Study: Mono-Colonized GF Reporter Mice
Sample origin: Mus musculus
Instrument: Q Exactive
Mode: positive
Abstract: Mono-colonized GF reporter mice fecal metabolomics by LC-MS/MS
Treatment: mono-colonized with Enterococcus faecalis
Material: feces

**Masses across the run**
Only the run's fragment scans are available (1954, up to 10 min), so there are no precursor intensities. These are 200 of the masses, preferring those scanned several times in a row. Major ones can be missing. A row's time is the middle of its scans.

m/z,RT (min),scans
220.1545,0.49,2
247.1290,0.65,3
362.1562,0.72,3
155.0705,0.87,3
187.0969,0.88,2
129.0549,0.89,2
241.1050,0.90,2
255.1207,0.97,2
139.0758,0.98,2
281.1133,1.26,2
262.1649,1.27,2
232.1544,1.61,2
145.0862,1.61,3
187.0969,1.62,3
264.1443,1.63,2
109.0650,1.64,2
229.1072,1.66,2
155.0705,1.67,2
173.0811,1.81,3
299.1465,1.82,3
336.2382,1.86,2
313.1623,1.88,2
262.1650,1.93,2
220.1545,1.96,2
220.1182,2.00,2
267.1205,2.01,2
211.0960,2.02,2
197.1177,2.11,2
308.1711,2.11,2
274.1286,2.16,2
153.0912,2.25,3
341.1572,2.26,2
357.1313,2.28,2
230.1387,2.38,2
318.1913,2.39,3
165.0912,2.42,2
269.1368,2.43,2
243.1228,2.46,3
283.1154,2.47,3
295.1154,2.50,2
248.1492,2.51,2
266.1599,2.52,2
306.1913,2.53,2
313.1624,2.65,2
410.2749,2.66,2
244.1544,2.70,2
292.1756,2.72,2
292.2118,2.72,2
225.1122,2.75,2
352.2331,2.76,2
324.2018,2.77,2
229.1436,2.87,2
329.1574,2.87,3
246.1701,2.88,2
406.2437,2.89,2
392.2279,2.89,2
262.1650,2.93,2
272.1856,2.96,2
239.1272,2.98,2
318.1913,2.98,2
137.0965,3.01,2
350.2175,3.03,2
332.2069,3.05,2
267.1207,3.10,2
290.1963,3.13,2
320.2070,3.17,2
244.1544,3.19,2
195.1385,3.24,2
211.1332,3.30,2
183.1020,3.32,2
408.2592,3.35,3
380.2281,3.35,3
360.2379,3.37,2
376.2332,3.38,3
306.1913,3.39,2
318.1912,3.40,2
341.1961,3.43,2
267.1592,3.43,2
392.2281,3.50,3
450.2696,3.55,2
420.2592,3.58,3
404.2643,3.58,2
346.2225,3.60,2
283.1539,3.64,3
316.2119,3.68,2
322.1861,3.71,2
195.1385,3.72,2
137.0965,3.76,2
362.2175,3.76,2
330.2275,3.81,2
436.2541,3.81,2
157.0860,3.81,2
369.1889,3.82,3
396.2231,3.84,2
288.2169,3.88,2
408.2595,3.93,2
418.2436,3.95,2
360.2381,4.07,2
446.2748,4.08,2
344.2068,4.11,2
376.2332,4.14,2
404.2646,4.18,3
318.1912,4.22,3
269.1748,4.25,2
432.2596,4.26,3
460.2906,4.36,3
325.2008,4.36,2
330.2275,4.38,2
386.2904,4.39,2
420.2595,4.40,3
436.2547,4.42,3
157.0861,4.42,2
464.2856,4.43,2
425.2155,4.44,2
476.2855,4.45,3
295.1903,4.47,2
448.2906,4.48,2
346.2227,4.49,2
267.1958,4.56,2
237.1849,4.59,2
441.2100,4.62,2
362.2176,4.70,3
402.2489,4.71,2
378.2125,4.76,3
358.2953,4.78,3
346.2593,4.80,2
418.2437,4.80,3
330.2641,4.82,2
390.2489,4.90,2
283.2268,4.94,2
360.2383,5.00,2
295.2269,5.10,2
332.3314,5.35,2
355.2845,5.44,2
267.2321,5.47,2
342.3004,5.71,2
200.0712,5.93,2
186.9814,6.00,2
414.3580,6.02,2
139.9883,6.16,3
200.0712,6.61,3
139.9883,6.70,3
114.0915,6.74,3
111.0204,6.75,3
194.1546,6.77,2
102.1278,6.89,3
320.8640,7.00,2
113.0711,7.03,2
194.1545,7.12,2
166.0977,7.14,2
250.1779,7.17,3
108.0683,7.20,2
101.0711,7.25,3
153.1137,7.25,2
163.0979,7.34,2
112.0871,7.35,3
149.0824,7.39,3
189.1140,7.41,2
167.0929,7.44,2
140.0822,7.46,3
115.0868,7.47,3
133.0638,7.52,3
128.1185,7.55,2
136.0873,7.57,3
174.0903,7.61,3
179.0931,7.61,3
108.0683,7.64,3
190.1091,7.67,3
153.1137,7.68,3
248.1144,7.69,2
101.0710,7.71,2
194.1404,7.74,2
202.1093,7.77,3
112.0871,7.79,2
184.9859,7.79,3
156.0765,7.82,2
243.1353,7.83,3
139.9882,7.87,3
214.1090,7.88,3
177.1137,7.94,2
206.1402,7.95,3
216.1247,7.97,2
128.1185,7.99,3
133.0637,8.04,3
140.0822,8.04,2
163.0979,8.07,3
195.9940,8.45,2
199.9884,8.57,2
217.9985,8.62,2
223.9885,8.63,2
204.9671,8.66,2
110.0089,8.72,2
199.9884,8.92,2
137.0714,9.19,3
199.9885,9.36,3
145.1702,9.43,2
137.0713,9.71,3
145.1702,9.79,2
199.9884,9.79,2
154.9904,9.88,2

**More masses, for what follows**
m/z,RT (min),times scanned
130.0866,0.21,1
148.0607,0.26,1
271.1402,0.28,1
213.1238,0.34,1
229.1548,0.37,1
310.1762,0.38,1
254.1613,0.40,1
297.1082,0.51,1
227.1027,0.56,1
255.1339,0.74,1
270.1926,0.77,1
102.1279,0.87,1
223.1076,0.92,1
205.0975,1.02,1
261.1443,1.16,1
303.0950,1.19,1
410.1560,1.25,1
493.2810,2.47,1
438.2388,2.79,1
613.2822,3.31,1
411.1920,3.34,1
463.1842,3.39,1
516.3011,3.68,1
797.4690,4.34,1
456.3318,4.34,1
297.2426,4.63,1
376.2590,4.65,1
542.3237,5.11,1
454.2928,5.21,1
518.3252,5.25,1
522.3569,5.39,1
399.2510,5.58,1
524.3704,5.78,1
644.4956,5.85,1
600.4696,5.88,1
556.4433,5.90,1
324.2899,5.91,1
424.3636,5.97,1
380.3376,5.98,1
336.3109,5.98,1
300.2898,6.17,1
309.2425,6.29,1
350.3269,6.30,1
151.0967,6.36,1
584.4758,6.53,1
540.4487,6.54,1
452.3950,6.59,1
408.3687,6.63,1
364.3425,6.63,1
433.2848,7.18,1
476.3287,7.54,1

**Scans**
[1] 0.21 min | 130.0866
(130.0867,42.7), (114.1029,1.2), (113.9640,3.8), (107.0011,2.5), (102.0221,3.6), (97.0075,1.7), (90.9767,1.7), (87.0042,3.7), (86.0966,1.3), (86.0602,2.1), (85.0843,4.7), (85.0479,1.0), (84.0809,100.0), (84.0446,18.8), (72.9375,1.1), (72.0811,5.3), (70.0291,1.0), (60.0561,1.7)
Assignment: Tentatively Pipecolic acid, O=C(O)C1CCCCN1 (C6H11NO2, [M+H]+). Class: Carboxylic acids and derivatives.
Peak formulas, by exact mass: 72.0811 = C4H10N+ (C2H2O2 lost); 84.0446 = C4H6NO+ (C2H6O lost); 84.0809 = C5H10N+ (CH2O2 lost); 130.0867 = C6H12NO2+ (precursor)
Possible structures for C6H11NO2 [M+H]+ (probability): Pipecolic acid, O=C(O)C1CCCCN1 68%; none of these 32%

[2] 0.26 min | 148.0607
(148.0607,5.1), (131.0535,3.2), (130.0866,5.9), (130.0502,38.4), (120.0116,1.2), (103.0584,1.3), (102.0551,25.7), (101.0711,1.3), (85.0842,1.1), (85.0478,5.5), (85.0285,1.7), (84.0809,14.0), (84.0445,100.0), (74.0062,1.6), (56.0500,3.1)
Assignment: [M+H]+, C5H9NO4, NC(CCC(=O)O)C(=O)O, glutamic acid [level 2]. Class: Organic acids and derivatives > Carboxylic acids and derivatives.
Peak formulas, by exact mass: 56.0500 = C3H6N+ (C2H4O4 lost); 84.0445 = C4H6NO+ (CH2O2 + H2O lost); 85.0285 = C4H5O2+ (CH5NO2 lost); 102.0551 = C4H8NO2+ (CH2O2 lost); 130.0502 = C5H8NO3+ (H2O lost); 148.0607 = C5H10NO4+ (precursor)

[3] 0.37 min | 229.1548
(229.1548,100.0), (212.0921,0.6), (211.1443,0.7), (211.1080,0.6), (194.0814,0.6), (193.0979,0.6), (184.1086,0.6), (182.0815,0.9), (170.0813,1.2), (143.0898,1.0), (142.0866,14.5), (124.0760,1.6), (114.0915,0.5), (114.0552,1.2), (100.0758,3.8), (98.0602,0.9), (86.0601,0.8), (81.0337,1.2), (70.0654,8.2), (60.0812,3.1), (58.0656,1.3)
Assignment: Tentatively Tmap, CC(C(=O)N1CCCC1C(=O)[O-])[N+](C)(C)C (C11H21N2O3, [M]+). Class: Carboxylic acids and derivatives.
Peak formulas, by exact mass: 58.0656 = C3H8N+; 60.0812 = C3H10N+; 70.0654 = C4H8N+; 81.0337 = C5H5O+; 86.0601 = C4H8NO+; 98.0602 = C5H8NO+; 100.0758 = C5H10NO+; 114.0552 = C5H8NO2+; 124.0760 = C7H10NO+; 142.0866 = C7H12NO2+ (C4H9NO lost); 170.0813 = C8H12NO3+ (C3H9N lost); 211.1443 = C11H19N2O2+ (H2O lost); 229.1548 = C11H21N2O3+ (precursor)
Possible structures for C11H20N2O3 [M]+ (probability): Tmap, CC(C(=O)N1CCCC1C(=O)[O-])[N+](C)(C)C 69%; none of these 31%

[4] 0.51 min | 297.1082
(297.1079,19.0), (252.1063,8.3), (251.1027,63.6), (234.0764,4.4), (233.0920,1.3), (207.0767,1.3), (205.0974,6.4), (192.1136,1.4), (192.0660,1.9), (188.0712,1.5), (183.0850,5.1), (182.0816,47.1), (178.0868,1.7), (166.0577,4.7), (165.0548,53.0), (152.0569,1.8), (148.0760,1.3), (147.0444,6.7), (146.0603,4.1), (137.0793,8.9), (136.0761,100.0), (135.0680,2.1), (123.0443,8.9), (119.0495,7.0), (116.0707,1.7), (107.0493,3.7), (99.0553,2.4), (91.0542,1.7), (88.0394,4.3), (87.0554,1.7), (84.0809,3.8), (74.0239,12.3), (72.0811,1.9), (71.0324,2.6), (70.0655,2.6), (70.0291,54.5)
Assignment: Tentatively NC(CC(=O)NC(Cc1ccc(O)cc1)C(=O)O)C(=O)O (C13H16N2O6, [M+H]+).
Peak formulas, by exact mass: 70.0291 = C3H4NO+; 74.0239 = C2H4NO2+; 88.0394 = C3H6NO2+; 119.0495 = C8H7O+; 123.0443 = C7H7O2+; 136.0761 = C8H10NO+; 146.0603 = C9H8NO+; 147.0444 = C9H7O2+; 165.0548 = C9H9O3+; 182.0816 = C9H12NO3+; 205.0974 = C11H13N2O2+ (C2H4O4 lost); 234.0764 = C12H12NO4+ (CH5NO2 lost); 251.1027 = C12H15N2O4+ (CH2O2 lost); 297.1079 = C13H17N2O6+ (precursor)
Possible structures for C13H16N2O6 [M+H]+ (probability): NC(CC(=O)NC(Cc1ccc(O)cc1)C(=O)O)C(=O)O 62%; Aspartyltyrosine, NC(CC(=O)O)C(=O)NC(Cc1ccc(O)cc1)C(=O)O 9%; none of these 29%

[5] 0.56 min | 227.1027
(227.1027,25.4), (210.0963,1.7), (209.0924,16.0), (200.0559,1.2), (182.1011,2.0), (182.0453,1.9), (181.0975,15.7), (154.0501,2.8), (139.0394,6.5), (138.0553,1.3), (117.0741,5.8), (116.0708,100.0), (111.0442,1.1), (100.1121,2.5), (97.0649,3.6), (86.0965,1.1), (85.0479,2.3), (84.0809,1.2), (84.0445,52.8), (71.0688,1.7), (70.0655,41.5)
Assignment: Putatively PyroGlu-Pro (C10H14N2O4, [M+H]+): O=C1CCC(C(=O)N2CCCC2C(=O)O)N1. (Organic acids and derivatives > Carboxylic acids and derivatives).
Peak formulas, by exact mass: 70.0655 = C4H8N+ pyrrolinium (proline/pyrrolidine immonium); 84.0445 = C4H6NO+ (piece *C1CCC(=O)N1); 84.0809 = C5H10N+; 86.0965 = C5H12N+; 116.0708 = C5H10NO2+; 138.0553 = C7H8NO2+ (C3H7NO2 lost); 139.0394 = C7H7O3+ (C3H8N2O lost); 154.0501 = C7H8NO3+ (C3H7NO lost); 181.0975 = C9H13N2O2+ (CH2O2 lost); 182.0453 = C8H8NO4+ (C2H7N lost); 209.0924 = C10H13N2O3+ (H2O lost); 227.1027 = C10H15N2O4+ (precursor)

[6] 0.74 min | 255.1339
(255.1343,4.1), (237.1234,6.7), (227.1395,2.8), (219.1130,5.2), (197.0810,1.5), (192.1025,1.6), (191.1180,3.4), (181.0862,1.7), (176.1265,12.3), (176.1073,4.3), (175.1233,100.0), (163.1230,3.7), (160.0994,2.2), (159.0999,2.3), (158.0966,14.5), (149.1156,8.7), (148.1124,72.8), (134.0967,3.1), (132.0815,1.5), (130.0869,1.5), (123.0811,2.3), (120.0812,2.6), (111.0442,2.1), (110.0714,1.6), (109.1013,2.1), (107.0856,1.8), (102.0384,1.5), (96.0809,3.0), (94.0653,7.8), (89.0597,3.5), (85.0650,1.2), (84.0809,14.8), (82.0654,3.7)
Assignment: Tentatively pyrraline, NC(CCCCn1c(C=O)ccc1CO)C(=O)O (C12H18N2O4, [M+H]+). Class: Carboxylic acids and derivatives.
Peak formulas, by exact mass: 84.0809 = C5H10N+; 94.0653 = C6H8N+; 148.1124 = C10H14N+; 158.0966 = C11H12N+; 175.1233 = C11H15N2+ (CH4O4 lost); 176.1073 = C11H14NO+ (CH5NO3 lost); 219.1130 = C12H15N2O2+ (2 H2O lost); 237.1234 = C12H17N2O3+ (H2O lost); 255.1343 = C12H19N2O4+ (precursor)
Possible structures for C12H18N2O4 [M+H]+ (probability): pyrraline, NC(CCCCn1c(C=O)ccc1CO)C(=O)O 69%; NC(CCCCc1cc(CO)[nH]c1C=O)C(=O)O 4%; none of these 27%

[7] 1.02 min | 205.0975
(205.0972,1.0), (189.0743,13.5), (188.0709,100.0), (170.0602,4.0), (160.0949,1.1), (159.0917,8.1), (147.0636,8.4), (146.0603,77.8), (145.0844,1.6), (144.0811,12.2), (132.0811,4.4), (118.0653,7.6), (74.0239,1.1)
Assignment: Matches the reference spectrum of Tryptophan. Formula C11H12N2O2, ion [M+H]+, structure NC(Cc1c[nH]c2ccccc12)C(=O)O. Could also be O=C(O)CNCc1c[nH]c2ccccc12. (Organoheterocyclic compounds / Indoles and derivatives).
Peak formulas, by exact mass: 74.0239 = C2H4NO2+; 118.0653 = C8H8N+ (C3H5NO2 lost); 132.0811 = C9H10N+ (C2H3NO2 lost); 144.0811 = C10H10N+ (CH3NO2 lost); 146.0603 = C9H8NO+ (C2H5NO lost); 159.0917 = C10H11N2+ (CH2O2 lost); 170.0602 = C11H8NO+ (H2O + NH3 lost); 188.0709 = C11H10NO2+ (NH3 lost); 205.0972 = C11H13N2O2+ (precursor)

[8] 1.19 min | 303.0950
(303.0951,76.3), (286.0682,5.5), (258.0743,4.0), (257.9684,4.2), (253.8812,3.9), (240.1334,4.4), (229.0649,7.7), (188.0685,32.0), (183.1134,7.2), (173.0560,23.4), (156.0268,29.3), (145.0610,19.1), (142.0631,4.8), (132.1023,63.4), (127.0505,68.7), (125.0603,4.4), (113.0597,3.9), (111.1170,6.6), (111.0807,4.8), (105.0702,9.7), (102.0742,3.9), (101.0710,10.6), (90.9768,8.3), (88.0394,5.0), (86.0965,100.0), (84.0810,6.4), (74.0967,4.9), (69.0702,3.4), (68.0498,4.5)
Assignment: Tentatively Asp-Phe, NC(CC(=O)O)C(=O)NC(Cc1ccccc1)C(=O)O or a related isomer (C13H16N2O5, [M+Na]+). Class: Carboxylic acids and derivatives.
Peak formulas, by exact mass: 68.0498 = C4H6N+; 74.0967 = C4H12N+; 84.0810 = C5H10N+; 86.0965 = C5H12N+; 88.0394 = C3H6NO2+; 101.0710 = C4H9N2O+; 105.0702 = C8H9+; 111.0807 = C7H11O+; 125.0603 = C7H9O2+; 127.0505 = C5H7N2O2+; 142.0631 = C8H9NNa+; 145.0610 = C5H9N2O3+; 156.0268 = C4H7NNaO4+; 173.0560 = C6H9N2O4+; 183.1134 = C9H15N2O2+; 188.0685 = C9H11NNaO2+; 286.0682 = C13H13NNaO5+ (NH3 lost); 303.0951 = C13H16N2NaO5+ (precursor)

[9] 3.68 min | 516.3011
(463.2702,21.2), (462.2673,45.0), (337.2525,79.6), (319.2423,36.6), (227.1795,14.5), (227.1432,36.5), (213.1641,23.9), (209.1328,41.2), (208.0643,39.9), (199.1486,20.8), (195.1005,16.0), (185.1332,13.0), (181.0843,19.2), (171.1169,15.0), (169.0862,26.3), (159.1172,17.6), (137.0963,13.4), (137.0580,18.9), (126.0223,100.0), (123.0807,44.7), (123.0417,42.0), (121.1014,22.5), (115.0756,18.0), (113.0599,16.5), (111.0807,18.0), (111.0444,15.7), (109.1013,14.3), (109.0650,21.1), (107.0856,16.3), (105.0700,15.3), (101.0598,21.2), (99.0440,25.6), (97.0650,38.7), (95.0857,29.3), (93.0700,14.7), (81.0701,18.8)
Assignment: Likely Taurocholic acid, CC(CCC(=O)NCCS(=O)(=O)O)C1CCC2C3C(O)CC4CC(O)CCC4(C)C3CC(O)C12C or a close isomer (C26H45NO7S, [M+H]+). Class: Steroids and steroid derivatives.
Peak formulas, by exact mass: 81.0701 = C6H9+; 93.0700 = C7H9+; 95.0857 = C7H11+; 97.0650 = C6H9O+; 99.0440 = C5H7O2+; 101.0598 = C5H9O2+; 105.0700 = C8H9+; 107.0856 = C8H11+; 109.0650 = C7H9O+; 109.1013 = C8H13+; 111.0444 = C6H7O2+; 111.0807 = C7H11O+; 113.0599 = C6H9O2+; 115.0756 = C6H11O2+; 126.0223 = C2H8NO3S+; 159.1172 = C12H15+; 169.0862 = C9H13O3+; 171.1169 = C13H15+; 185.1332 = C14H17+; 199.1486 = C15H19+; 208.0643 = C7H14NO4S+; 209.1328 = C16H17+; 213.1641 = C16H21+; 227.1432 = C16H19O+; 227.1795 = C17H23+; 319.2423 = C24H31+; 337.2525 = C24H33O+; 462.2673 = C26H40NO4S+ (3 H2O lost)

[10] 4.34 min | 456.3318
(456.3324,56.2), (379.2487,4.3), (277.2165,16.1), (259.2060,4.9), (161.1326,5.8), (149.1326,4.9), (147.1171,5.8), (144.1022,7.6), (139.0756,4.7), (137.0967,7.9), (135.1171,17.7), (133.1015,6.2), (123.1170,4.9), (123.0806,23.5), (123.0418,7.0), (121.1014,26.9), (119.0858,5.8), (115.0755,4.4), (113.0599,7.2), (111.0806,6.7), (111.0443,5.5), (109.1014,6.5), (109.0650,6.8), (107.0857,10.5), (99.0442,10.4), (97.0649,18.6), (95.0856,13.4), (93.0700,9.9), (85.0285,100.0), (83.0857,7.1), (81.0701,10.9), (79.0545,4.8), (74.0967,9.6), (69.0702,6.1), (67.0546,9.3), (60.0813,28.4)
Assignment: Level 3: CAR 18:2;O2 | C25H45NO6 | [M+H]+. The places of the oxygens and of any double bond are not determined.
Peak formulas, by exact mass: 60.0813 = C3H10N+; 67.0546 = C5H7+; 69.0702 = C5H9+; 74.0967 = C4H12N+; 79.0545 = C6H7+; 81.0701 = C6H9+; 83.0857 = C6H11+; 85.0285 = C4H5O2+; 93.0700 = C7H9+; 95.0856 = C7H11+; 97.0649 = C6H9O+; 99.0442 = C5H7O2+; 107.0857 = C8H11+; 109.0650 = C7H9O+; 109.1014 = C8H13+; 111.0443 = C6H7O2+; 111.0806 = C7H11O+; 113.0599 = C6H9O2+; 115.0755 = C6H11O2+; 119.0858 = C9H11+; 123.1170 = C9H15+; 133.1015 = C10H13+; 135.1171 = C10H15+; 139.0756 = C8H11O2+; 144.1022 = C7H14NO2+; 147.1171 = C11H15+; 149.1326 = C11H17+; 161.1326 = C12H17+; 277.2165 = C18H29O2+; 379.2487 = C22H35O5+; 456.3324 = C25H46NO6+ (precursor)

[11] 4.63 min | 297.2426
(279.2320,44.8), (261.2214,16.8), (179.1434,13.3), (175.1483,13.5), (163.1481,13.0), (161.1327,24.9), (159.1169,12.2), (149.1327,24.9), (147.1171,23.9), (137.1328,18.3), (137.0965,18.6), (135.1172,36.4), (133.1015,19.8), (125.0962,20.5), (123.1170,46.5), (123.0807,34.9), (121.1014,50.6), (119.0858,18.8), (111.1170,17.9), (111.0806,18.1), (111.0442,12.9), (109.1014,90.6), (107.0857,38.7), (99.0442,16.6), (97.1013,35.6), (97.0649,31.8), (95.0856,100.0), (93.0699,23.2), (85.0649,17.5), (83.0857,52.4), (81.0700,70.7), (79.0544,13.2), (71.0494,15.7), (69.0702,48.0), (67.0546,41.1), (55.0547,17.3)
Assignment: A weak lead: FA 18:1;O2, C18H34O4, [M+H-H2O]+.
Peak formulas, by exact mass: 55.0547 = C4H7+; 67.0546 = C5H7+; 69.0702 = C5H9+; 71.0494 = C4H7O+; 79.0544 = C6H7+; 81.0700 = C6H9+; 83.0857 = C6H11+; 85.0649 = C5H9O+; 93.0699 = C7H9+; 95.0856 = C7H11+; 97.0649 = C6H9O+; 97.1013 = C7H13+; 99.0442 = C5H7O2+; 107.0857 = C8H11+; 109.1014 = C8H13+; 111.0442 = C6H7O2+; 111.0806 = C7H11O+; 111.1170 = C8H15+; 119.0858 = C9H11+; 123.1170 = C9H15+; 125.0962 = C8H13O+; 133.1015 = C10H13+; 135.1172 = C10H15+; 137.1328 = C10H17+; 147.1171 = C11H15+; 149.1327 = C11H17+; 159.1169 = C12H15+; 161.1327 = C12H17+; 163.1481 = C12H19+; 179.1434 = C12H19O+; 261.2214 = C18H29O+ (2 H2O lost); 279.2320 = C18H31O2+ (H2O lost)

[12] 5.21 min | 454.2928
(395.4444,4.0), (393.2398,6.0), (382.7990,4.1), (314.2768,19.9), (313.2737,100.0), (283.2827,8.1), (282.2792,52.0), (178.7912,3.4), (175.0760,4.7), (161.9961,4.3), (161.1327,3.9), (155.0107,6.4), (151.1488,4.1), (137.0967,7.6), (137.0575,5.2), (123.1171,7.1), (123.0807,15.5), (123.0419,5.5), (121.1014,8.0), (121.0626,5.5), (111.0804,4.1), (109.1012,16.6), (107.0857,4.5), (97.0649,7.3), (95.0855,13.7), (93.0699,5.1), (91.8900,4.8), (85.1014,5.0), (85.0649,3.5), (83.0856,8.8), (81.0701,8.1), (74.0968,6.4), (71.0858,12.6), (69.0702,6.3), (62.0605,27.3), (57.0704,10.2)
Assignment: LPE 16:0, C21H44NO7P, [M+H]+; lysophosphatidylethanolamine by its class-specific fragments.
Peak formulas, by exact mass: 57.0704 = C4H9+; 62.0605 = C2H8NO+; 69.0702 = C5H9+; 71.0858 = C5H11+; 74.0968 = C4H12N+; 81.0701 = C6H9+; 83.0856 = C6H11+; 85.1014 = C6H13+; 93.0699 = C7H9+; 95.0855 = C7H11+; 97.0649 = C6H9O+; 107.0857 = C8H11+; 109.1012 = C8H13+; 111.0804 = C7H11O+; 123.1171 = C9H15+; 151.1488 = C11H19+; 155.0107 = C3H8O5P+; 161.9961 = C4H5NO4P+; 175.0760 = C11H11O2+; 282.2792 = C18H36NO+; 313.2737 = C19H37O3+; 393.2398 = C19H38O6P+ (C2H7NO lost)

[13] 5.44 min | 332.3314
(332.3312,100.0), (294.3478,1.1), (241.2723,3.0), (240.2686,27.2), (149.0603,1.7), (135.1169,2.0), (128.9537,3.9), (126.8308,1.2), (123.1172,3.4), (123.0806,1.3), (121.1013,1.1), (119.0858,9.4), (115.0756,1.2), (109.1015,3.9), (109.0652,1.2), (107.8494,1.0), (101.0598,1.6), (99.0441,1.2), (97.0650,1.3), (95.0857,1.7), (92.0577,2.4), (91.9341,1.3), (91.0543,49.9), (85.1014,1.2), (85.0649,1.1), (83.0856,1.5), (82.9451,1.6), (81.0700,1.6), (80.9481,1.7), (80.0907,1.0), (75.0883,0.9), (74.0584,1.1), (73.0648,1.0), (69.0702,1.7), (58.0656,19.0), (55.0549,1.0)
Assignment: [M]+ of C23H42N: Benzyl-dimethyl-tetradecylammonium, CCCCCCCCCCCCCC[N+](C)(C)Cc1ccccc1, or an isomer much like it. Class: Benzene and substituted derivatives.
Peak formulas, by exact mass: 58.0656 = C3H8N+; 91.0543 = C7H7+; 109.1015 = C8H13+; 119.0858 = C9H11+; 123.1172 = C9H15+; 240.2686 = C16H34N+ (C7H8 lost); 332.3312 = C23H42N+ (precursor)

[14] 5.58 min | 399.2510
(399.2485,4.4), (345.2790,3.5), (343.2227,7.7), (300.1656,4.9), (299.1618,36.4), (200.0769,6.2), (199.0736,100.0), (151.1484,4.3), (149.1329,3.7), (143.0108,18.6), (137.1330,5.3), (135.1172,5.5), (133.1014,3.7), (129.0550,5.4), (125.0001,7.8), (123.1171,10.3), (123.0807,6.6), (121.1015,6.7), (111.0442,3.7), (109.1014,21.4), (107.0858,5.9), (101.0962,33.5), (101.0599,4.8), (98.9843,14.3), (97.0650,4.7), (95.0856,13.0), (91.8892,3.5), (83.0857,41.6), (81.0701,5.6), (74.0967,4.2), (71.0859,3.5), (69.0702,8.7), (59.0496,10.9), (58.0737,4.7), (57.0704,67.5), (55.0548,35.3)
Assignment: Best structure, with high confidence: Tri(butoxyethyl)phosphate, CCCCOCCOP(=O)(OCCOCCCC)OCCOCCCC (C18H39O7P, [M+H]+). Class: Organic phosphoric acids and derivatives.
Peak formulas, by exact mass: 55.0548 = C4H7+; 57.0704 = C4H9+ (piece *CCCC); 59.0496 = C3H7O+; 69.0702 = C5H9+; 81.0701 = C6H9+; 83.0857 = C6H11+; 95.0856 = C7H11+; 97.0650 = C6H9O+; 98.9843 = H4O4P+; 101.0599 = C5H9O2+; 101.0962 = C6H13O+ (piece *CCOCCCC); 107.0858 = C8H11+; 109.1014 = C8H13+; 123.1171 = C9H15+; 125.0001 = C2H6O4P+; 129.0550 = C6H9O3+; 135.1172 = C10H15+; 137.1330 = C10H17+; 143.0108 = C2H8O5P+; 151.1484 = C11H19+; 199.0736 = C6H16O5P+; 299.1618 = C12H28O6P+ (piece *OP(=O)(OCCOCCCC)OCCOCCCC); 399.2485 = C18H40O7P+ (precursor)
Possible structures for C18H39O7P [M+H]+ (probability): Tri(butoxyethyl)phosphate, CCCCOCCOP(=O)(OCCOCCCC)OCCOCCCC 93%; none of these 7%

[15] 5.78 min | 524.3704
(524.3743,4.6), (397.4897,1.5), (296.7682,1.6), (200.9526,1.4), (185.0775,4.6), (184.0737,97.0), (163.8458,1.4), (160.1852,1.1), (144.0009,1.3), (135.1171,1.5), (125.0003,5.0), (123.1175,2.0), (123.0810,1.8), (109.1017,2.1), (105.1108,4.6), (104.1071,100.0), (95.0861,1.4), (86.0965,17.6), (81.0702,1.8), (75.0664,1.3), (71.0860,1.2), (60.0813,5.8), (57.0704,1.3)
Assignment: lysophosphatidylcholine; LPC 18:0; C26H54NO7P; [M+H]+.
Peak formulas, by exact mass: 60.0813 = C3H10N+; 86.0965 = C5H12N+; 104.1071 = C5H14NO+; 125.0003 = C2H6O4P+; 184.0737 = C5H15NO4P+; 524.3743 = C26H55NO7P+ (precursor)

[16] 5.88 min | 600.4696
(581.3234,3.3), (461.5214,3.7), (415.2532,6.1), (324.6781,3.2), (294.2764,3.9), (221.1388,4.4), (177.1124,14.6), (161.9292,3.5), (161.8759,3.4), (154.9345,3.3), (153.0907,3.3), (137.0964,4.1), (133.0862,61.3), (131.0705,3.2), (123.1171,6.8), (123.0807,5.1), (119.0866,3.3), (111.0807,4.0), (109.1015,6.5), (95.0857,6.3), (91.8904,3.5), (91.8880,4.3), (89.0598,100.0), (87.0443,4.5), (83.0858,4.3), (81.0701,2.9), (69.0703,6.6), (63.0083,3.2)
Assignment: Likely Polidocanol, CCCCCCCCCCCCOCCOCCOCCOCCOCCOCCOCCOCCOCCO or a close isomer (C30H62O10, [M+NH4]+). Class: Organooxygen compounds.
Peak formulas, by exact mass: 69.0703 = C5H9+; 83.0858 = C6H11+; 87.0443 = C4H7O2+; 89.0598 = C4H9O2+; 95.0857 = C7H11+; 109.1015 = C8H13+; 123.1171 = C9H15+; 133.0862 = C6H13O3+; 177.1124 = C8H17O4+; 221.1388 = C10H21O5+; 415.2532 = C18H39O10+

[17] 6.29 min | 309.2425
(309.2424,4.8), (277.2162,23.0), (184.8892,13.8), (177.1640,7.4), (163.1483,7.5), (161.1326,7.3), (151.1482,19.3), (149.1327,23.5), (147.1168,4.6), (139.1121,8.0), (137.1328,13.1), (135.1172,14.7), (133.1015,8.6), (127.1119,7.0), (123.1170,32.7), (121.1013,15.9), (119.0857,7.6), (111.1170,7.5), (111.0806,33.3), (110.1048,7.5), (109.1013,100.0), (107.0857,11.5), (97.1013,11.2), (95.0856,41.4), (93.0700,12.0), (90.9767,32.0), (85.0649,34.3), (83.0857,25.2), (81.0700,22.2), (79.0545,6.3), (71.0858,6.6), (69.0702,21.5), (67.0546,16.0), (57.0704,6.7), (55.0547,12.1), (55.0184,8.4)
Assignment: A weak lead: FA 18:3;O methyl ester, C19H32O3, [M+H]+.
Peak formulas, by exact mass: 55.0184 = C3H3O+; 55.0547 = C4H7+; 57.0704 = C4H9+; 67.0546 = C5H7+; 69.0702 = C5H9+; 71.0858 = C5H11+; 79.0545 = C6H7+; 81.0700 = C6H9+; 83.0857 = C6H11+; 85.0649 = C5H9O+; 93.0700 = C7H9+; 95.0856 = C7H11+; 97.1013 = C7H13+; 107.0857 = C8H11+; 109.1013 = C8H13+; 111.0806 = C7H11O+; 111.1170 = C8H15+; 119.0857 = C9H11+; 123.1170 = C9H15+; 127.1119 = C8H15O+; 133.1015 = C10H13+; 135.1172 = C10H15+; 137.1328 = C10H17+; 139.1121 = C9H15O+; 147.1168 = C11H15+; 149.1327 = C11H17+; 151.1482 = C11H19+; 161.1326 = C12H17+; 163.1483 = C12H19+; 177.1640 = C13H21+; 277.2162 = C18H29O2+ (CH4O lost); 309.2424 = C19H33O3+ (precursor)

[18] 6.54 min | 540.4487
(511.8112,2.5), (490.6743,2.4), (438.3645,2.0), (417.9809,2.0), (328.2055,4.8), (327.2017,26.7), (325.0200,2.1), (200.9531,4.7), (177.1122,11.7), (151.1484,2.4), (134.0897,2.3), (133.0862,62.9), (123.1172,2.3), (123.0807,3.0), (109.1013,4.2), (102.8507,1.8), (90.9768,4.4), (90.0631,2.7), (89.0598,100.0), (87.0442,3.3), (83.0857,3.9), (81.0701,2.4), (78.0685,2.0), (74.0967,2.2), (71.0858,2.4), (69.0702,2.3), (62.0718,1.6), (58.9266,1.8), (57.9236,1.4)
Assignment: Tentatively CCCCCCCCCCCCCCOCCOCCOCCOCCOCCOCCOCCO or a related isomer (C28H58O8, [M+NH4]+). Class: Organooxygen compounds.
Peak formulas, by exact mass: 109.1013 = C8H13+; 327.2017 = C14H31O8+

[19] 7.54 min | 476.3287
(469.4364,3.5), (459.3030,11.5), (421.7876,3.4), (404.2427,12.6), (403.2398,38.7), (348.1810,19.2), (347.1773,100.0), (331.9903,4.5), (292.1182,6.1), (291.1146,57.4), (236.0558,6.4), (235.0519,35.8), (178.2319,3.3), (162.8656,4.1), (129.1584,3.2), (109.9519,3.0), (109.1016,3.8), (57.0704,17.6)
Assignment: Tentatively bis(2,4-ditert-butylphenyl) hydrogen phosphite, CC(C)(C)c1ccc(OP(O)Oc2ccc(C(C)(C)C)cc2C(C)(C)C)c(C(C)(C)C)c1 (C28H43O3P, [M+NH4]+). Class: Benzene and substituted derivatives.
Peak formulas, by exact mass: 57.0704 = C4H9+; 235.0519 = C12H12O3P+; 291.1146 = C16H20O3P+; 347.1773 = C20H28O3P+; 403.2398 = C24H36O3P+ (C4H11N lost); 459.3030 = C28H44O3P+ (NH3 lost)
Possible structures for C28H43O3P [M+NH4]+ (probability): bis(2,4-ditert-butylphenyl) hydrogen phosphite, CC(C)(C)c1ccc(OP(O)Oc2ccc(C(C)(C)C)cc2C(C)(C)C)c(C(C)(C)C)c1 58%; none of these 42%

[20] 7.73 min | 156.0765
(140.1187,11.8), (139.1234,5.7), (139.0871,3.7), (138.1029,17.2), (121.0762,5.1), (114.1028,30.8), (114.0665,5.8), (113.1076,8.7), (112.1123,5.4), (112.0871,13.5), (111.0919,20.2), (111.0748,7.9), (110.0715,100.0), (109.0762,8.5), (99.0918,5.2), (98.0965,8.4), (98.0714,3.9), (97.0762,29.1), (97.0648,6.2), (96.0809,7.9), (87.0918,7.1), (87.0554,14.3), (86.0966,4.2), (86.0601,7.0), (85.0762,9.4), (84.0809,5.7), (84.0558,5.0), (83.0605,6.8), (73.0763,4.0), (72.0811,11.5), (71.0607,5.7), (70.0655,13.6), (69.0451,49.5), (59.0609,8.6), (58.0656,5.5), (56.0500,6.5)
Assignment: Tentatively histidine, NC(Cc1c[nH]cn1)C(=O)O (C6H9N3O2, [M+H]+).
Peak formulas, by exact mass: 56.0500 = C3H6N+; 58.0656 = C3H8N+ (C3H2N2O2 lost); 59.0609 = C2H7N2+ (C4H3NO2 lost); 69.0451 = C3H5N2+ (C3H5NO2 lost); 70.0655 = C4H8N+ (C2H2N2O2 lost); 71.0607 = C3H7N2+ (C3H3NO2 lost); 72.0811 = C4H10N+ (C2N2O2 lost); 73.0763 = C3H9N2+ (C3HNO2 lost); 83.0605 = C4H7N2+ (C2H3NO2 lost); 84.0558 = C3H6N3+ (C3H4O2 lost); 84.0809 = C5H10N+ (CN2O2 lost); 85.0762 = C4H9N2+ (C2HNO2 lost); 86.0601 = C4H8NO+ (C2H2N2O lost); 87.0554 = C3H7N2O+ (C3H3NO lost); 97.0762 = C5H9N2+ (CHNO2 lost); 110.0715 = C5H8N3+ (CH2O2 lost); 112.0871 = C5H10N3+ (CO2 lost); 114.0665 = C4H8N3O+ (C2H2O lost)
Possible structures for C6H9N3O2 [M+H]+ (probability): histidine, NC(Cc1c[nH]cn1)C(=O)O 63%; none of these 37%

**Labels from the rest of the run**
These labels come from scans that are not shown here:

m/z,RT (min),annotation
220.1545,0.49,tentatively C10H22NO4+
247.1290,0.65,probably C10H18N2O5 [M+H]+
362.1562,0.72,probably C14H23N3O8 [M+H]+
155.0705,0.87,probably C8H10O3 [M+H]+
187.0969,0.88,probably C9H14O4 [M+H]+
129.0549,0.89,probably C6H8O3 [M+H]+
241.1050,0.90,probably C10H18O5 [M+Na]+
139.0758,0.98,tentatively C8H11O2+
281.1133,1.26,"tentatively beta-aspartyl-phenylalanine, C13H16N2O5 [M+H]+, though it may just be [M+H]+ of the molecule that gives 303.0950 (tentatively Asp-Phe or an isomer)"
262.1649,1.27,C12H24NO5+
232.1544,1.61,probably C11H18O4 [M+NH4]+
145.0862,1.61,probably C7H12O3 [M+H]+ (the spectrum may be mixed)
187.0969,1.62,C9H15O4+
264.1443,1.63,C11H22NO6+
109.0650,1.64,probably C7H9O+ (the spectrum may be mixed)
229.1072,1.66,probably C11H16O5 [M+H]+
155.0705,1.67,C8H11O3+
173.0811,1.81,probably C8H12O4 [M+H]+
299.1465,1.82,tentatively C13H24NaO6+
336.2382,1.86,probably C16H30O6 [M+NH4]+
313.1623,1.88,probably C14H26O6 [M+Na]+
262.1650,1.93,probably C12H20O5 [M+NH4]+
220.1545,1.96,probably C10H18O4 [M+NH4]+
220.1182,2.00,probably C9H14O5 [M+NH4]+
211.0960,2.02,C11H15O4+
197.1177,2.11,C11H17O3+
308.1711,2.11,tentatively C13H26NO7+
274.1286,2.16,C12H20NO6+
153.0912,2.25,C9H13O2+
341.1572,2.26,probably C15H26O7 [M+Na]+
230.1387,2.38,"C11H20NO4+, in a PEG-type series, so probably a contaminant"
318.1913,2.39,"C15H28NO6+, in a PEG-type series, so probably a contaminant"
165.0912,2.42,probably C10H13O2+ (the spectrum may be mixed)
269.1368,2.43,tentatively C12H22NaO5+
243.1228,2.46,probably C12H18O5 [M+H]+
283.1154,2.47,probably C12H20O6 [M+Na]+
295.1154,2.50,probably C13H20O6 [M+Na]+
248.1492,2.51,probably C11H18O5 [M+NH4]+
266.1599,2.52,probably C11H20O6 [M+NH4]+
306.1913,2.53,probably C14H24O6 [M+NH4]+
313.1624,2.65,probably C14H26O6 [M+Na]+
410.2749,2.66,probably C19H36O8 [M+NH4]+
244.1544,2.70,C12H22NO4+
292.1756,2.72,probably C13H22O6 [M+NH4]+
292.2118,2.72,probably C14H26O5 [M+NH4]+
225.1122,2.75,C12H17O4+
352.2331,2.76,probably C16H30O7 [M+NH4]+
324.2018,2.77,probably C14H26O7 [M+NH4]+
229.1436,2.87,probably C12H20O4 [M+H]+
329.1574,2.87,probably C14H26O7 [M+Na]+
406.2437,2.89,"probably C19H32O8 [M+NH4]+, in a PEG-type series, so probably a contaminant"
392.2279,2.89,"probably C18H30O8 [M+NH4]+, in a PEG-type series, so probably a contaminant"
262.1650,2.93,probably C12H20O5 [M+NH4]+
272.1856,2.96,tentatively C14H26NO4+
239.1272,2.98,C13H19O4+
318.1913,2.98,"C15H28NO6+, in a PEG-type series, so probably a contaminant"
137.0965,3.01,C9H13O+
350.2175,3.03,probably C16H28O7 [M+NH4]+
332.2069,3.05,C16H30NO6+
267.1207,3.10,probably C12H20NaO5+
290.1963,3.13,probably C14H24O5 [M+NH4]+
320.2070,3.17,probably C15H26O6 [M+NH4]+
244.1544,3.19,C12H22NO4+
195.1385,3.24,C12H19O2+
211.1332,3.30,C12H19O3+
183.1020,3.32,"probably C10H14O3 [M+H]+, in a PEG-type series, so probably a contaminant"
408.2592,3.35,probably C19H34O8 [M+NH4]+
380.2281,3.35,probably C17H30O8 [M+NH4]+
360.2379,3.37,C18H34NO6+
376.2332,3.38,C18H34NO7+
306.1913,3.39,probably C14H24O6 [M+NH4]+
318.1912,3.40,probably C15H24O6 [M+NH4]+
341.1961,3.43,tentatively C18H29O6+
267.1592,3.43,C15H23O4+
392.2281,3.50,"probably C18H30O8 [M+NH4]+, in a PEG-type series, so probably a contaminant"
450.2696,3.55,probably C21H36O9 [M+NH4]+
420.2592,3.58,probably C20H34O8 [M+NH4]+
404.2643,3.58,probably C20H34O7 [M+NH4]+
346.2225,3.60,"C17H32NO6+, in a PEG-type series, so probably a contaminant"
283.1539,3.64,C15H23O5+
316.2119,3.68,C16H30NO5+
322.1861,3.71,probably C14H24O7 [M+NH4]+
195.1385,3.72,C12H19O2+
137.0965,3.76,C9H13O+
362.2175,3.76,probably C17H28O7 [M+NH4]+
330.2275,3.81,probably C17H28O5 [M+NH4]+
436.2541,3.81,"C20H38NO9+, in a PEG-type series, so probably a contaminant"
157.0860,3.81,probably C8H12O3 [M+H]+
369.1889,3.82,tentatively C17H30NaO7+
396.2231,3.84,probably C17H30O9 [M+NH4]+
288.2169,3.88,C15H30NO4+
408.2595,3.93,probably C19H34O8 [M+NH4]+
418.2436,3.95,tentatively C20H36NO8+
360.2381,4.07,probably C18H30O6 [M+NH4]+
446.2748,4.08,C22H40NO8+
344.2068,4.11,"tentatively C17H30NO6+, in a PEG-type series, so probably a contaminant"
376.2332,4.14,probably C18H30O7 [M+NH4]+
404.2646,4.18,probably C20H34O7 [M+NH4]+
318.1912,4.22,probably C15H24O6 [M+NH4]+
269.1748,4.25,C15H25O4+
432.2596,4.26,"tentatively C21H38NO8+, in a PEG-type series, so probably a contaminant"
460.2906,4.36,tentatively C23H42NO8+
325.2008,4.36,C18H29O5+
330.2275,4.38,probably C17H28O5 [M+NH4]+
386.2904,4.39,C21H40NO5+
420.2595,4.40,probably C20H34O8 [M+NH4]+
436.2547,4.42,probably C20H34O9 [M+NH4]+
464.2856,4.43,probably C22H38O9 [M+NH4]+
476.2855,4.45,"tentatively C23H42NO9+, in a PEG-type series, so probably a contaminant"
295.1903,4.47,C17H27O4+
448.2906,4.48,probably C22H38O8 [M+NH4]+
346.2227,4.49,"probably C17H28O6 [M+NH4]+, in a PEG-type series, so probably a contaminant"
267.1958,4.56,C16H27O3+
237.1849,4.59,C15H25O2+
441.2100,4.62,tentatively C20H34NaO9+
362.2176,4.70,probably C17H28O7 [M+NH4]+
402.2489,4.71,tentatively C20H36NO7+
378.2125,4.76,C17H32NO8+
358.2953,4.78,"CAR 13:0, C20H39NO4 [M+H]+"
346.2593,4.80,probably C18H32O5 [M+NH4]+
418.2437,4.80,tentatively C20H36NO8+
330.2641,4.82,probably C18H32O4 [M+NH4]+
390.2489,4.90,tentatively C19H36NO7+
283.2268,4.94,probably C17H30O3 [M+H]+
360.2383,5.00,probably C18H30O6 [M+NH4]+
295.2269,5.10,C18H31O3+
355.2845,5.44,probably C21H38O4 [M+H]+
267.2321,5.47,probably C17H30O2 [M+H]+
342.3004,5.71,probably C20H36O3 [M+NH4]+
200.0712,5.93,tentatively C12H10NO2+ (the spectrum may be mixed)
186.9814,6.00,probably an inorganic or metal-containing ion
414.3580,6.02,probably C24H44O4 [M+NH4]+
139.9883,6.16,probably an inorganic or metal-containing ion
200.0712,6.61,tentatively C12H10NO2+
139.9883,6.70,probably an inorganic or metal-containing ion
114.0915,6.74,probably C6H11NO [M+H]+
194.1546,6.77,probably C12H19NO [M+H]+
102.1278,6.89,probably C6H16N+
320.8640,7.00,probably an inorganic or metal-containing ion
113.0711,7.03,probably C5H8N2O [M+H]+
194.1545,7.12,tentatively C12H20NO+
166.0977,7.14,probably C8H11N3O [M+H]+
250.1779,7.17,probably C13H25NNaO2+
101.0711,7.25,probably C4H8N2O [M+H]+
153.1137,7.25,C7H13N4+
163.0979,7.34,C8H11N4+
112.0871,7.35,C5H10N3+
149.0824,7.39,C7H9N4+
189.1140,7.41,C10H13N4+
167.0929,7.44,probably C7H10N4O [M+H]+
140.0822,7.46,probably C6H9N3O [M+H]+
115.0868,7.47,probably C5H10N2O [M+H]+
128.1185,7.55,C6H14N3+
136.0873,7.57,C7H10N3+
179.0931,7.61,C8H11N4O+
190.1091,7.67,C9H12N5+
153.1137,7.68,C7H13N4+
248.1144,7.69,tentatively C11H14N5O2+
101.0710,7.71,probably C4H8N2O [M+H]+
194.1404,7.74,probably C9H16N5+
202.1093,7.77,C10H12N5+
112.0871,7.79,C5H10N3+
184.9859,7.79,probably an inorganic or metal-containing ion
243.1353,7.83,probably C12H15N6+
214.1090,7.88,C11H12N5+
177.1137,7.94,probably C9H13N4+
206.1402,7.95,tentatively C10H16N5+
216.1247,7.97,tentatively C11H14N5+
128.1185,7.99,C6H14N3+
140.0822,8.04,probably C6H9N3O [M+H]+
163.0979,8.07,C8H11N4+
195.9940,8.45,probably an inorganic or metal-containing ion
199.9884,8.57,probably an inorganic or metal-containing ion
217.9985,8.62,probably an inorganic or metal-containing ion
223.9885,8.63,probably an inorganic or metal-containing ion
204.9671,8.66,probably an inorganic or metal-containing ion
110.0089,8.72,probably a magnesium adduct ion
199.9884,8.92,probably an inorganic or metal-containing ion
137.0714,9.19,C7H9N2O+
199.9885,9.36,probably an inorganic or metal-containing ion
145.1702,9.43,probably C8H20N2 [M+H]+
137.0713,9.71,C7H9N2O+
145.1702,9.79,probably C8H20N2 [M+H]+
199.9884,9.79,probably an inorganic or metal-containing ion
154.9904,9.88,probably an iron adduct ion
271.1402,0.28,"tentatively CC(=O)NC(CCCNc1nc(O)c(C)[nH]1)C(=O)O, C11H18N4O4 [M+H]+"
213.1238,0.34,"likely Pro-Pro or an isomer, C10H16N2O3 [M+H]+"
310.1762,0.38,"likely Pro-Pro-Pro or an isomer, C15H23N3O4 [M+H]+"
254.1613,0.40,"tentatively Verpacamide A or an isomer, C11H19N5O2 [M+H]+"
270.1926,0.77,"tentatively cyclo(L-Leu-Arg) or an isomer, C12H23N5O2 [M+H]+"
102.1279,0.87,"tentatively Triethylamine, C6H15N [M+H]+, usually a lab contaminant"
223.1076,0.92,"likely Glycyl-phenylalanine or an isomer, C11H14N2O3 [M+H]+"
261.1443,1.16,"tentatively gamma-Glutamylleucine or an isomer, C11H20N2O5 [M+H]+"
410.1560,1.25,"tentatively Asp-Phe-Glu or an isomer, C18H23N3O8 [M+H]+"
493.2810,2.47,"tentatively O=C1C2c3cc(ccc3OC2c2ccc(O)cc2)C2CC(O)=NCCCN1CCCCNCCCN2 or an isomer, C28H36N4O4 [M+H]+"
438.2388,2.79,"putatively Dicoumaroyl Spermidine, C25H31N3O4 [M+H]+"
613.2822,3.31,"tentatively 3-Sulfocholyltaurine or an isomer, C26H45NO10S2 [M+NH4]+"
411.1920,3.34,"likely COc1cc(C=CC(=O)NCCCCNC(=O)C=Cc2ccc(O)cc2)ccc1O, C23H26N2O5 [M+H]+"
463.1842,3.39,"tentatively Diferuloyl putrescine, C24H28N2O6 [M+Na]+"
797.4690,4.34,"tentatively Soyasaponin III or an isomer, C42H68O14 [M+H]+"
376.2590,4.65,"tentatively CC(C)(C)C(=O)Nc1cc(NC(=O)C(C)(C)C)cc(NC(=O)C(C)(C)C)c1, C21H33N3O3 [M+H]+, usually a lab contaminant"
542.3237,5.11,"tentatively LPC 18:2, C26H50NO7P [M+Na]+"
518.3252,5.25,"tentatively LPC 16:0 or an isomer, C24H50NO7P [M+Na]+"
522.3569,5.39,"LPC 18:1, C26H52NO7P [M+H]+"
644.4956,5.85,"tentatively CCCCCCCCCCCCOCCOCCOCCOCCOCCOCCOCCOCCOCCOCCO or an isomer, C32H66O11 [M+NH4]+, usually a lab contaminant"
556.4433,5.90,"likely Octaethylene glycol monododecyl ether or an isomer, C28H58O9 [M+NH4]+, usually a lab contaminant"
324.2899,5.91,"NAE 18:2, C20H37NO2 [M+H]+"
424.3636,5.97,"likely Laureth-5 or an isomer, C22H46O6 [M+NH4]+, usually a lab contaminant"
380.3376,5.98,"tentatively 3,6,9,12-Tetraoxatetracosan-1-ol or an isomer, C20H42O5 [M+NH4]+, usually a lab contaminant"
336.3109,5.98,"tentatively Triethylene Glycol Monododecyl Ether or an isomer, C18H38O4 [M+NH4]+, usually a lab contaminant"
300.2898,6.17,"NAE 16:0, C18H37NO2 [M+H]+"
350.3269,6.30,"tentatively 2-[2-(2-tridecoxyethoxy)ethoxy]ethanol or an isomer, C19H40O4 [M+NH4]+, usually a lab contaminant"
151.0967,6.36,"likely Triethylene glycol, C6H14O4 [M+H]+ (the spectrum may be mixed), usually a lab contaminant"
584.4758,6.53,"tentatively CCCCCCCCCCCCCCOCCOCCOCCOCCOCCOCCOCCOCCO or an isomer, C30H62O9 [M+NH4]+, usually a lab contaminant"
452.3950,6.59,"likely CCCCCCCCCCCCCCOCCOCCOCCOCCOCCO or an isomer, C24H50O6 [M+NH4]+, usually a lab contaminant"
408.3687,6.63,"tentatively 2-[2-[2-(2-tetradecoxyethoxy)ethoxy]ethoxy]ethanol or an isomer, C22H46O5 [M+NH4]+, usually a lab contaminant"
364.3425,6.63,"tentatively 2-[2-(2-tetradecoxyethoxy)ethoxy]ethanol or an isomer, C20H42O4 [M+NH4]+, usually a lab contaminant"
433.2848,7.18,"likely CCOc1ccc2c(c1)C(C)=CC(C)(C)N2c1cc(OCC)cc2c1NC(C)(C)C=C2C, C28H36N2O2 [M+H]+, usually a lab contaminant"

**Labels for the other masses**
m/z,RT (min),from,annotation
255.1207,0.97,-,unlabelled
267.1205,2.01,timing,probably [M+Na]+ of the molecule that gives 262.1650 (C12H20O5)
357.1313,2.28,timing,probably [M+K]+ of the molecule that gives 341.1572 (C15H26O7)
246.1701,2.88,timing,probably [M+NH4]+ of the molecule that gives 229.1436 (C12H20O4)
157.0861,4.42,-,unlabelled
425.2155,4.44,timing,probably [M+Na]+ of the molecule that gives 420.2595 (C20H34O8)
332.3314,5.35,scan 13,"Benzyl-dimethyl-tetradecylammonium or an isomer, C23H42N [M]+, usually a lab contaminant"
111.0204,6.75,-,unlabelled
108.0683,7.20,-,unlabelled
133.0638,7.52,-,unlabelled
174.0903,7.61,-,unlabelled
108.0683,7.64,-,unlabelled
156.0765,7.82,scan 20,"tentatively histidine, C6H9N3O2 [M+H]+"
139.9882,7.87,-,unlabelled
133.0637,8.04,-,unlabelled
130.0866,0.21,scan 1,"tentatively Pipecolic acid, C6H11NO2 [M+H]+"
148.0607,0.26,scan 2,"putatively glutamic acid, C5H9NO4 [M+H]+"
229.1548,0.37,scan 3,"tentatively Tmap, C11H21N2O3 [M]+"
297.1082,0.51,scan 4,"tentatively NC(CC(=O)NC(Cc1ccc(O)cc1)C(=O)O)C(=O)O, C13H16N2O6 [M+H]+"
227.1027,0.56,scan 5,"putatively PyroGlu-Pro, C10H14N2O4 [M+H]+"
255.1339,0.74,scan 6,"tentatively pyrraline, C12H18N2O4 [M+H]+"
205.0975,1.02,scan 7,"putatively Tryptophan or an isomer, C11H12N2O2 [M+H]+"
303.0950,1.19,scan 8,"tentatively Asp-Phe or an isomer, C13H16N2O5 [M+Na]+"
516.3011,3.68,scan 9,"likely Taurocholic acid or an isomer, C26H45NO7S [M+H]+"
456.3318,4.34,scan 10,"CAR 18:2;O2, C25H45NO6 [M+H]+"
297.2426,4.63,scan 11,"tentatively FA 18:1;O2, C18H34O4 [M+H-H2O]+"
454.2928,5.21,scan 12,"LPE 16:0, C21H44NO7P [M+H]+"
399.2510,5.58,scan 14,"Tri(butoxyethyl)phosphate, C18H39O7P [M+H]+, usually a lab contaminant"
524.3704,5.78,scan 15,"LPC 18:0, C26H54NO7P [M+H]+"
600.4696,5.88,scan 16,"likely Polidocanol or an isomer, C30H62O10 [M+NH4]+, usually a lab contaminant"
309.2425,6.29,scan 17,"tentatively FA 18:3;O methyl ester, C19H32O3 [M+H]+"
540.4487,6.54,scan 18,"tentatively CCCCCCCCCCCCCCOCCOCCOCCOCCOCCOCCOCCO or an isomer, C28H58O8 [M+NH4]+, usually a lab contaminant"
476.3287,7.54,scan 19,"tentatively bis(2,4-ditert-butylphenyl) hydrogen phosphite, C28H43O3P [M+NH4]+, usually a lab contaminant"

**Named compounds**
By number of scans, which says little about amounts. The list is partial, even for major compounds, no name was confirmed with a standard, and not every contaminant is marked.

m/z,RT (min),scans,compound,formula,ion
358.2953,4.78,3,CAR 13:0,C20H39NO4,[M+H]+
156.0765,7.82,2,tentatively histidine,C6H9N3O2,[M+H]+
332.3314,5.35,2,"Benzyl-dimethyl-tetradecylammonium or an isomer, usually a lab contaminant",C23H42N,[M]+
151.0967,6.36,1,"likely Triethylene glycol (the spectrum may be mixed), usually a lab contaminant",C6H14O4,[M+H]+
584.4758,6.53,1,"tentatively CCCCCCCCCCCCCCOCCOCCOCCOCCOCCOCCOCCOCCO or an isomer, usually a lab contaminant",C30H62O9,[M+NH4]+
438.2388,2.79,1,putatively Dicoumaroyl Spermidine,C25H31N3O4,[M+H]+
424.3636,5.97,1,"likely Laureth-5 or an isomer, usually a lab contaminant",C22H46O6,[M+NH4]+
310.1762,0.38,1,likely Pro-Pro-Pro or an isomer,C15H23N3O4,[M+H]+
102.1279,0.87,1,"tentatively Triethylamine, usually a lab contaminant",C6H15N,[M+H]+
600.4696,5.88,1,"likely Polidocanol or an isomer, usually a lab contaminant",C30H62O10,[M+NH4]+
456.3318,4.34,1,CAR 18:2;O2,C25H45NO6,[M+H]+
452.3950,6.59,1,"likely CCCCCCCCCCCCCCOCCOCCOCCOCCOCCO or an isomer, usually a lab contaminant",C24H50O6,[M+NH4]+
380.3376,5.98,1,"tentatively 3,6,9,12-Tetraoxatetracosan-1-ol or an isomer, usually a lab contaminant",C20H42O5,[M+NH4]+
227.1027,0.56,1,putatively PyroGlu-Pro,C10H14N2O4,[M+H]+
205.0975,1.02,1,putatively Tryptophan or an isomer,C11H12N2O2,[M+H]+
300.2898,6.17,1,NAE 16:0,C18H37NO2,[M+H]+
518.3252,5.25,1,tentatively LPC 16:0 or an isomer,C24H50NO7P,[M+Na]+
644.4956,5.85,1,"tentatively CCCCCCCCCCCCOCCOCCOCCOCCOCCOCCOCCOCCOCCOCCO or an isomer, usually a lab contaminant",C32H66O11,[M+NH4]+
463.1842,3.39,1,tentatively Diferuloyl putrescine,C24H28N2O6,[M+Na]+
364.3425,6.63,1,"tentatively 2-[2-(2-tetradecoxyethoxy)ethoxy]ethanol or an isomer, usually a lab contaminant",C20H42O4,[M+NH4]+
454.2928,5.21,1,LPE 16:0,C21H44NO7P,[M+H]+
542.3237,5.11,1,tentatively LPC 18:2,C26H50NO7P,[M+Na]+
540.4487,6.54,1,"tentatively CCCCCCCCCCCCCCOCCOCCOCCOCCOCCOCCOCCO or an isomer, usually a lab contaminant",C28H58O8,[M+NH4]+
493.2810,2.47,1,tentatively O=C1C2c3cc(ccc3OC2c2ccc(O)cc2)C2CC(O)=NCCCN1CCCCNCCCN2 or an isomer,C28H36N4O4,[M+H]+
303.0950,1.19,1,tentatively Asp-Phe or an isomer,C13H16N2O5,[M+Na]+
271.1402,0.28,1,tentatively CC(=O)NC(CCCNc1nc(O)c(C)[nH]1)C(=O)O,C11H18N4O4,[M+H]+
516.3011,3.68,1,likely Taurocholic acid or an isomer,C26H45NO7S,[M+H]+
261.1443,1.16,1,tentatively gamma-Glutamylleucine or an isomer,C11H20N2O5,[M+H]+
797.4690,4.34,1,tentatively Soyasaponin III or an isomer,C42H68O14,[M+H]+
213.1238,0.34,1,likely Pro-Pro or an isomer,C10H16N2O3,[M+H]+
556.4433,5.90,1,"likely Octaethylene glycol monododecyl ether or an isomer, usually a lab contaminant",C28H58O9,[M+NH4]+
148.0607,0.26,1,putatively glutamic acid,C5H9NO4,[M+H]+
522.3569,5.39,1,LPC 18:1,C26H52NO7P,[M+H]+
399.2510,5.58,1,"Tri(butoxyethyl)phosphate, usually a lab contaminant",C18H39O7P,[M+H]+
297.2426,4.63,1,tentatively FA 18:1;O2,C18H34O4,[M+H-H2O]+
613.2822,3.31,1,tentatively 3-Sulfocholyltaurine or an isomer,C26H45NO10S2,[M+NH4]+
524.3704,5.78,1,LPC 18:0,C26H54NO7P,[M+H]+
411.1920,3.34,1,likely COc1cc(C=CC(=O)NCCCCNC(=O)C=Cc2ccc(O)cc2)ccc1O,C23H26N2O5,[M+H]+
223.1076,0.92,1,likely Glycyl-phenylalanine or an isomer,C11H14N2O3,[M+H]+
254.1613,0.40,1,tentatively Verpacamide A or an isomer,C11H19N5O2,[M+H]+
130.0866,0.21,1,tentatively Pipecolic acid,C6H11NO2,[M+H]+
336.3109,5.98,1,"tentatively Triethylene Glycol Monododecyl Ether or an isomer, usually a lab contaminant",C18H38O4,[M+NH4]+
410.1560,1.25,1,tentatively Asp-Phe-Glu or an isomer,C18H23N3O8,[M+H]+
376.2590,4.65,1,"tentatively CC(C)(C)C(=O)Nc1cc(NC(=O)C(C)(C)C)cc(NC(=O)C(C)(C)C)c1, usually a lab contaminant",C21H33N3O3,[M+H]+
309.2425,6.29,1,tentatively FA 18:3;O methyl ester,C19H32O3,[M+H]+
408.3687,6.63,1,"tentatively 2-[2-[2-(2-tetradecoxyethoxy)ethoxy]ethoxy]ethanol or an isomer, usually a lab contaminant",C22H46O5,[M+NH4]+
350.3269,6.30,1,"tentatively 2-[2-(2-tridecoxyethoxy)ethoxy]ethanol or an isomer, usually a lab contaminant",C19H40O4,[M+NH4]+
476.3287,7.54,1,"tentatively bis(2,4-ditert-butylphenyl) hydrogen phosphite, usually a lab contaminant",C28H43O3P,[M+NH4]+
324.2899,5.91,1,NAE 18:2,C20H37NO2,[M+H]+
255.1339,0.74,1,tentatively pyrraline,C12H18N2O4,[M+H]+
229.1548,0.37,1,tentatively Tmap,C11H21N2O3,[M]+
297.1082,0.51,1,tentatively NC(CC(=O)NC(Cc1ccc(O)cc1)C(=O)O)C(=O)O,C13H16N2O6,[M+H]+
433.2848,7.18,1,"likely CCOc1ccc2c(c1)C(C)=CC(C)(C)N2c1cc(OCC)cc2c1NC(C)(C)C=C2C, usually a lab contaminant",C28H36N2O2,[M+H]+
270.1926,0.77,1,tentatively cyclo(L-Leu-Arg) or an isomer,C12H23N5O2,[M+H]+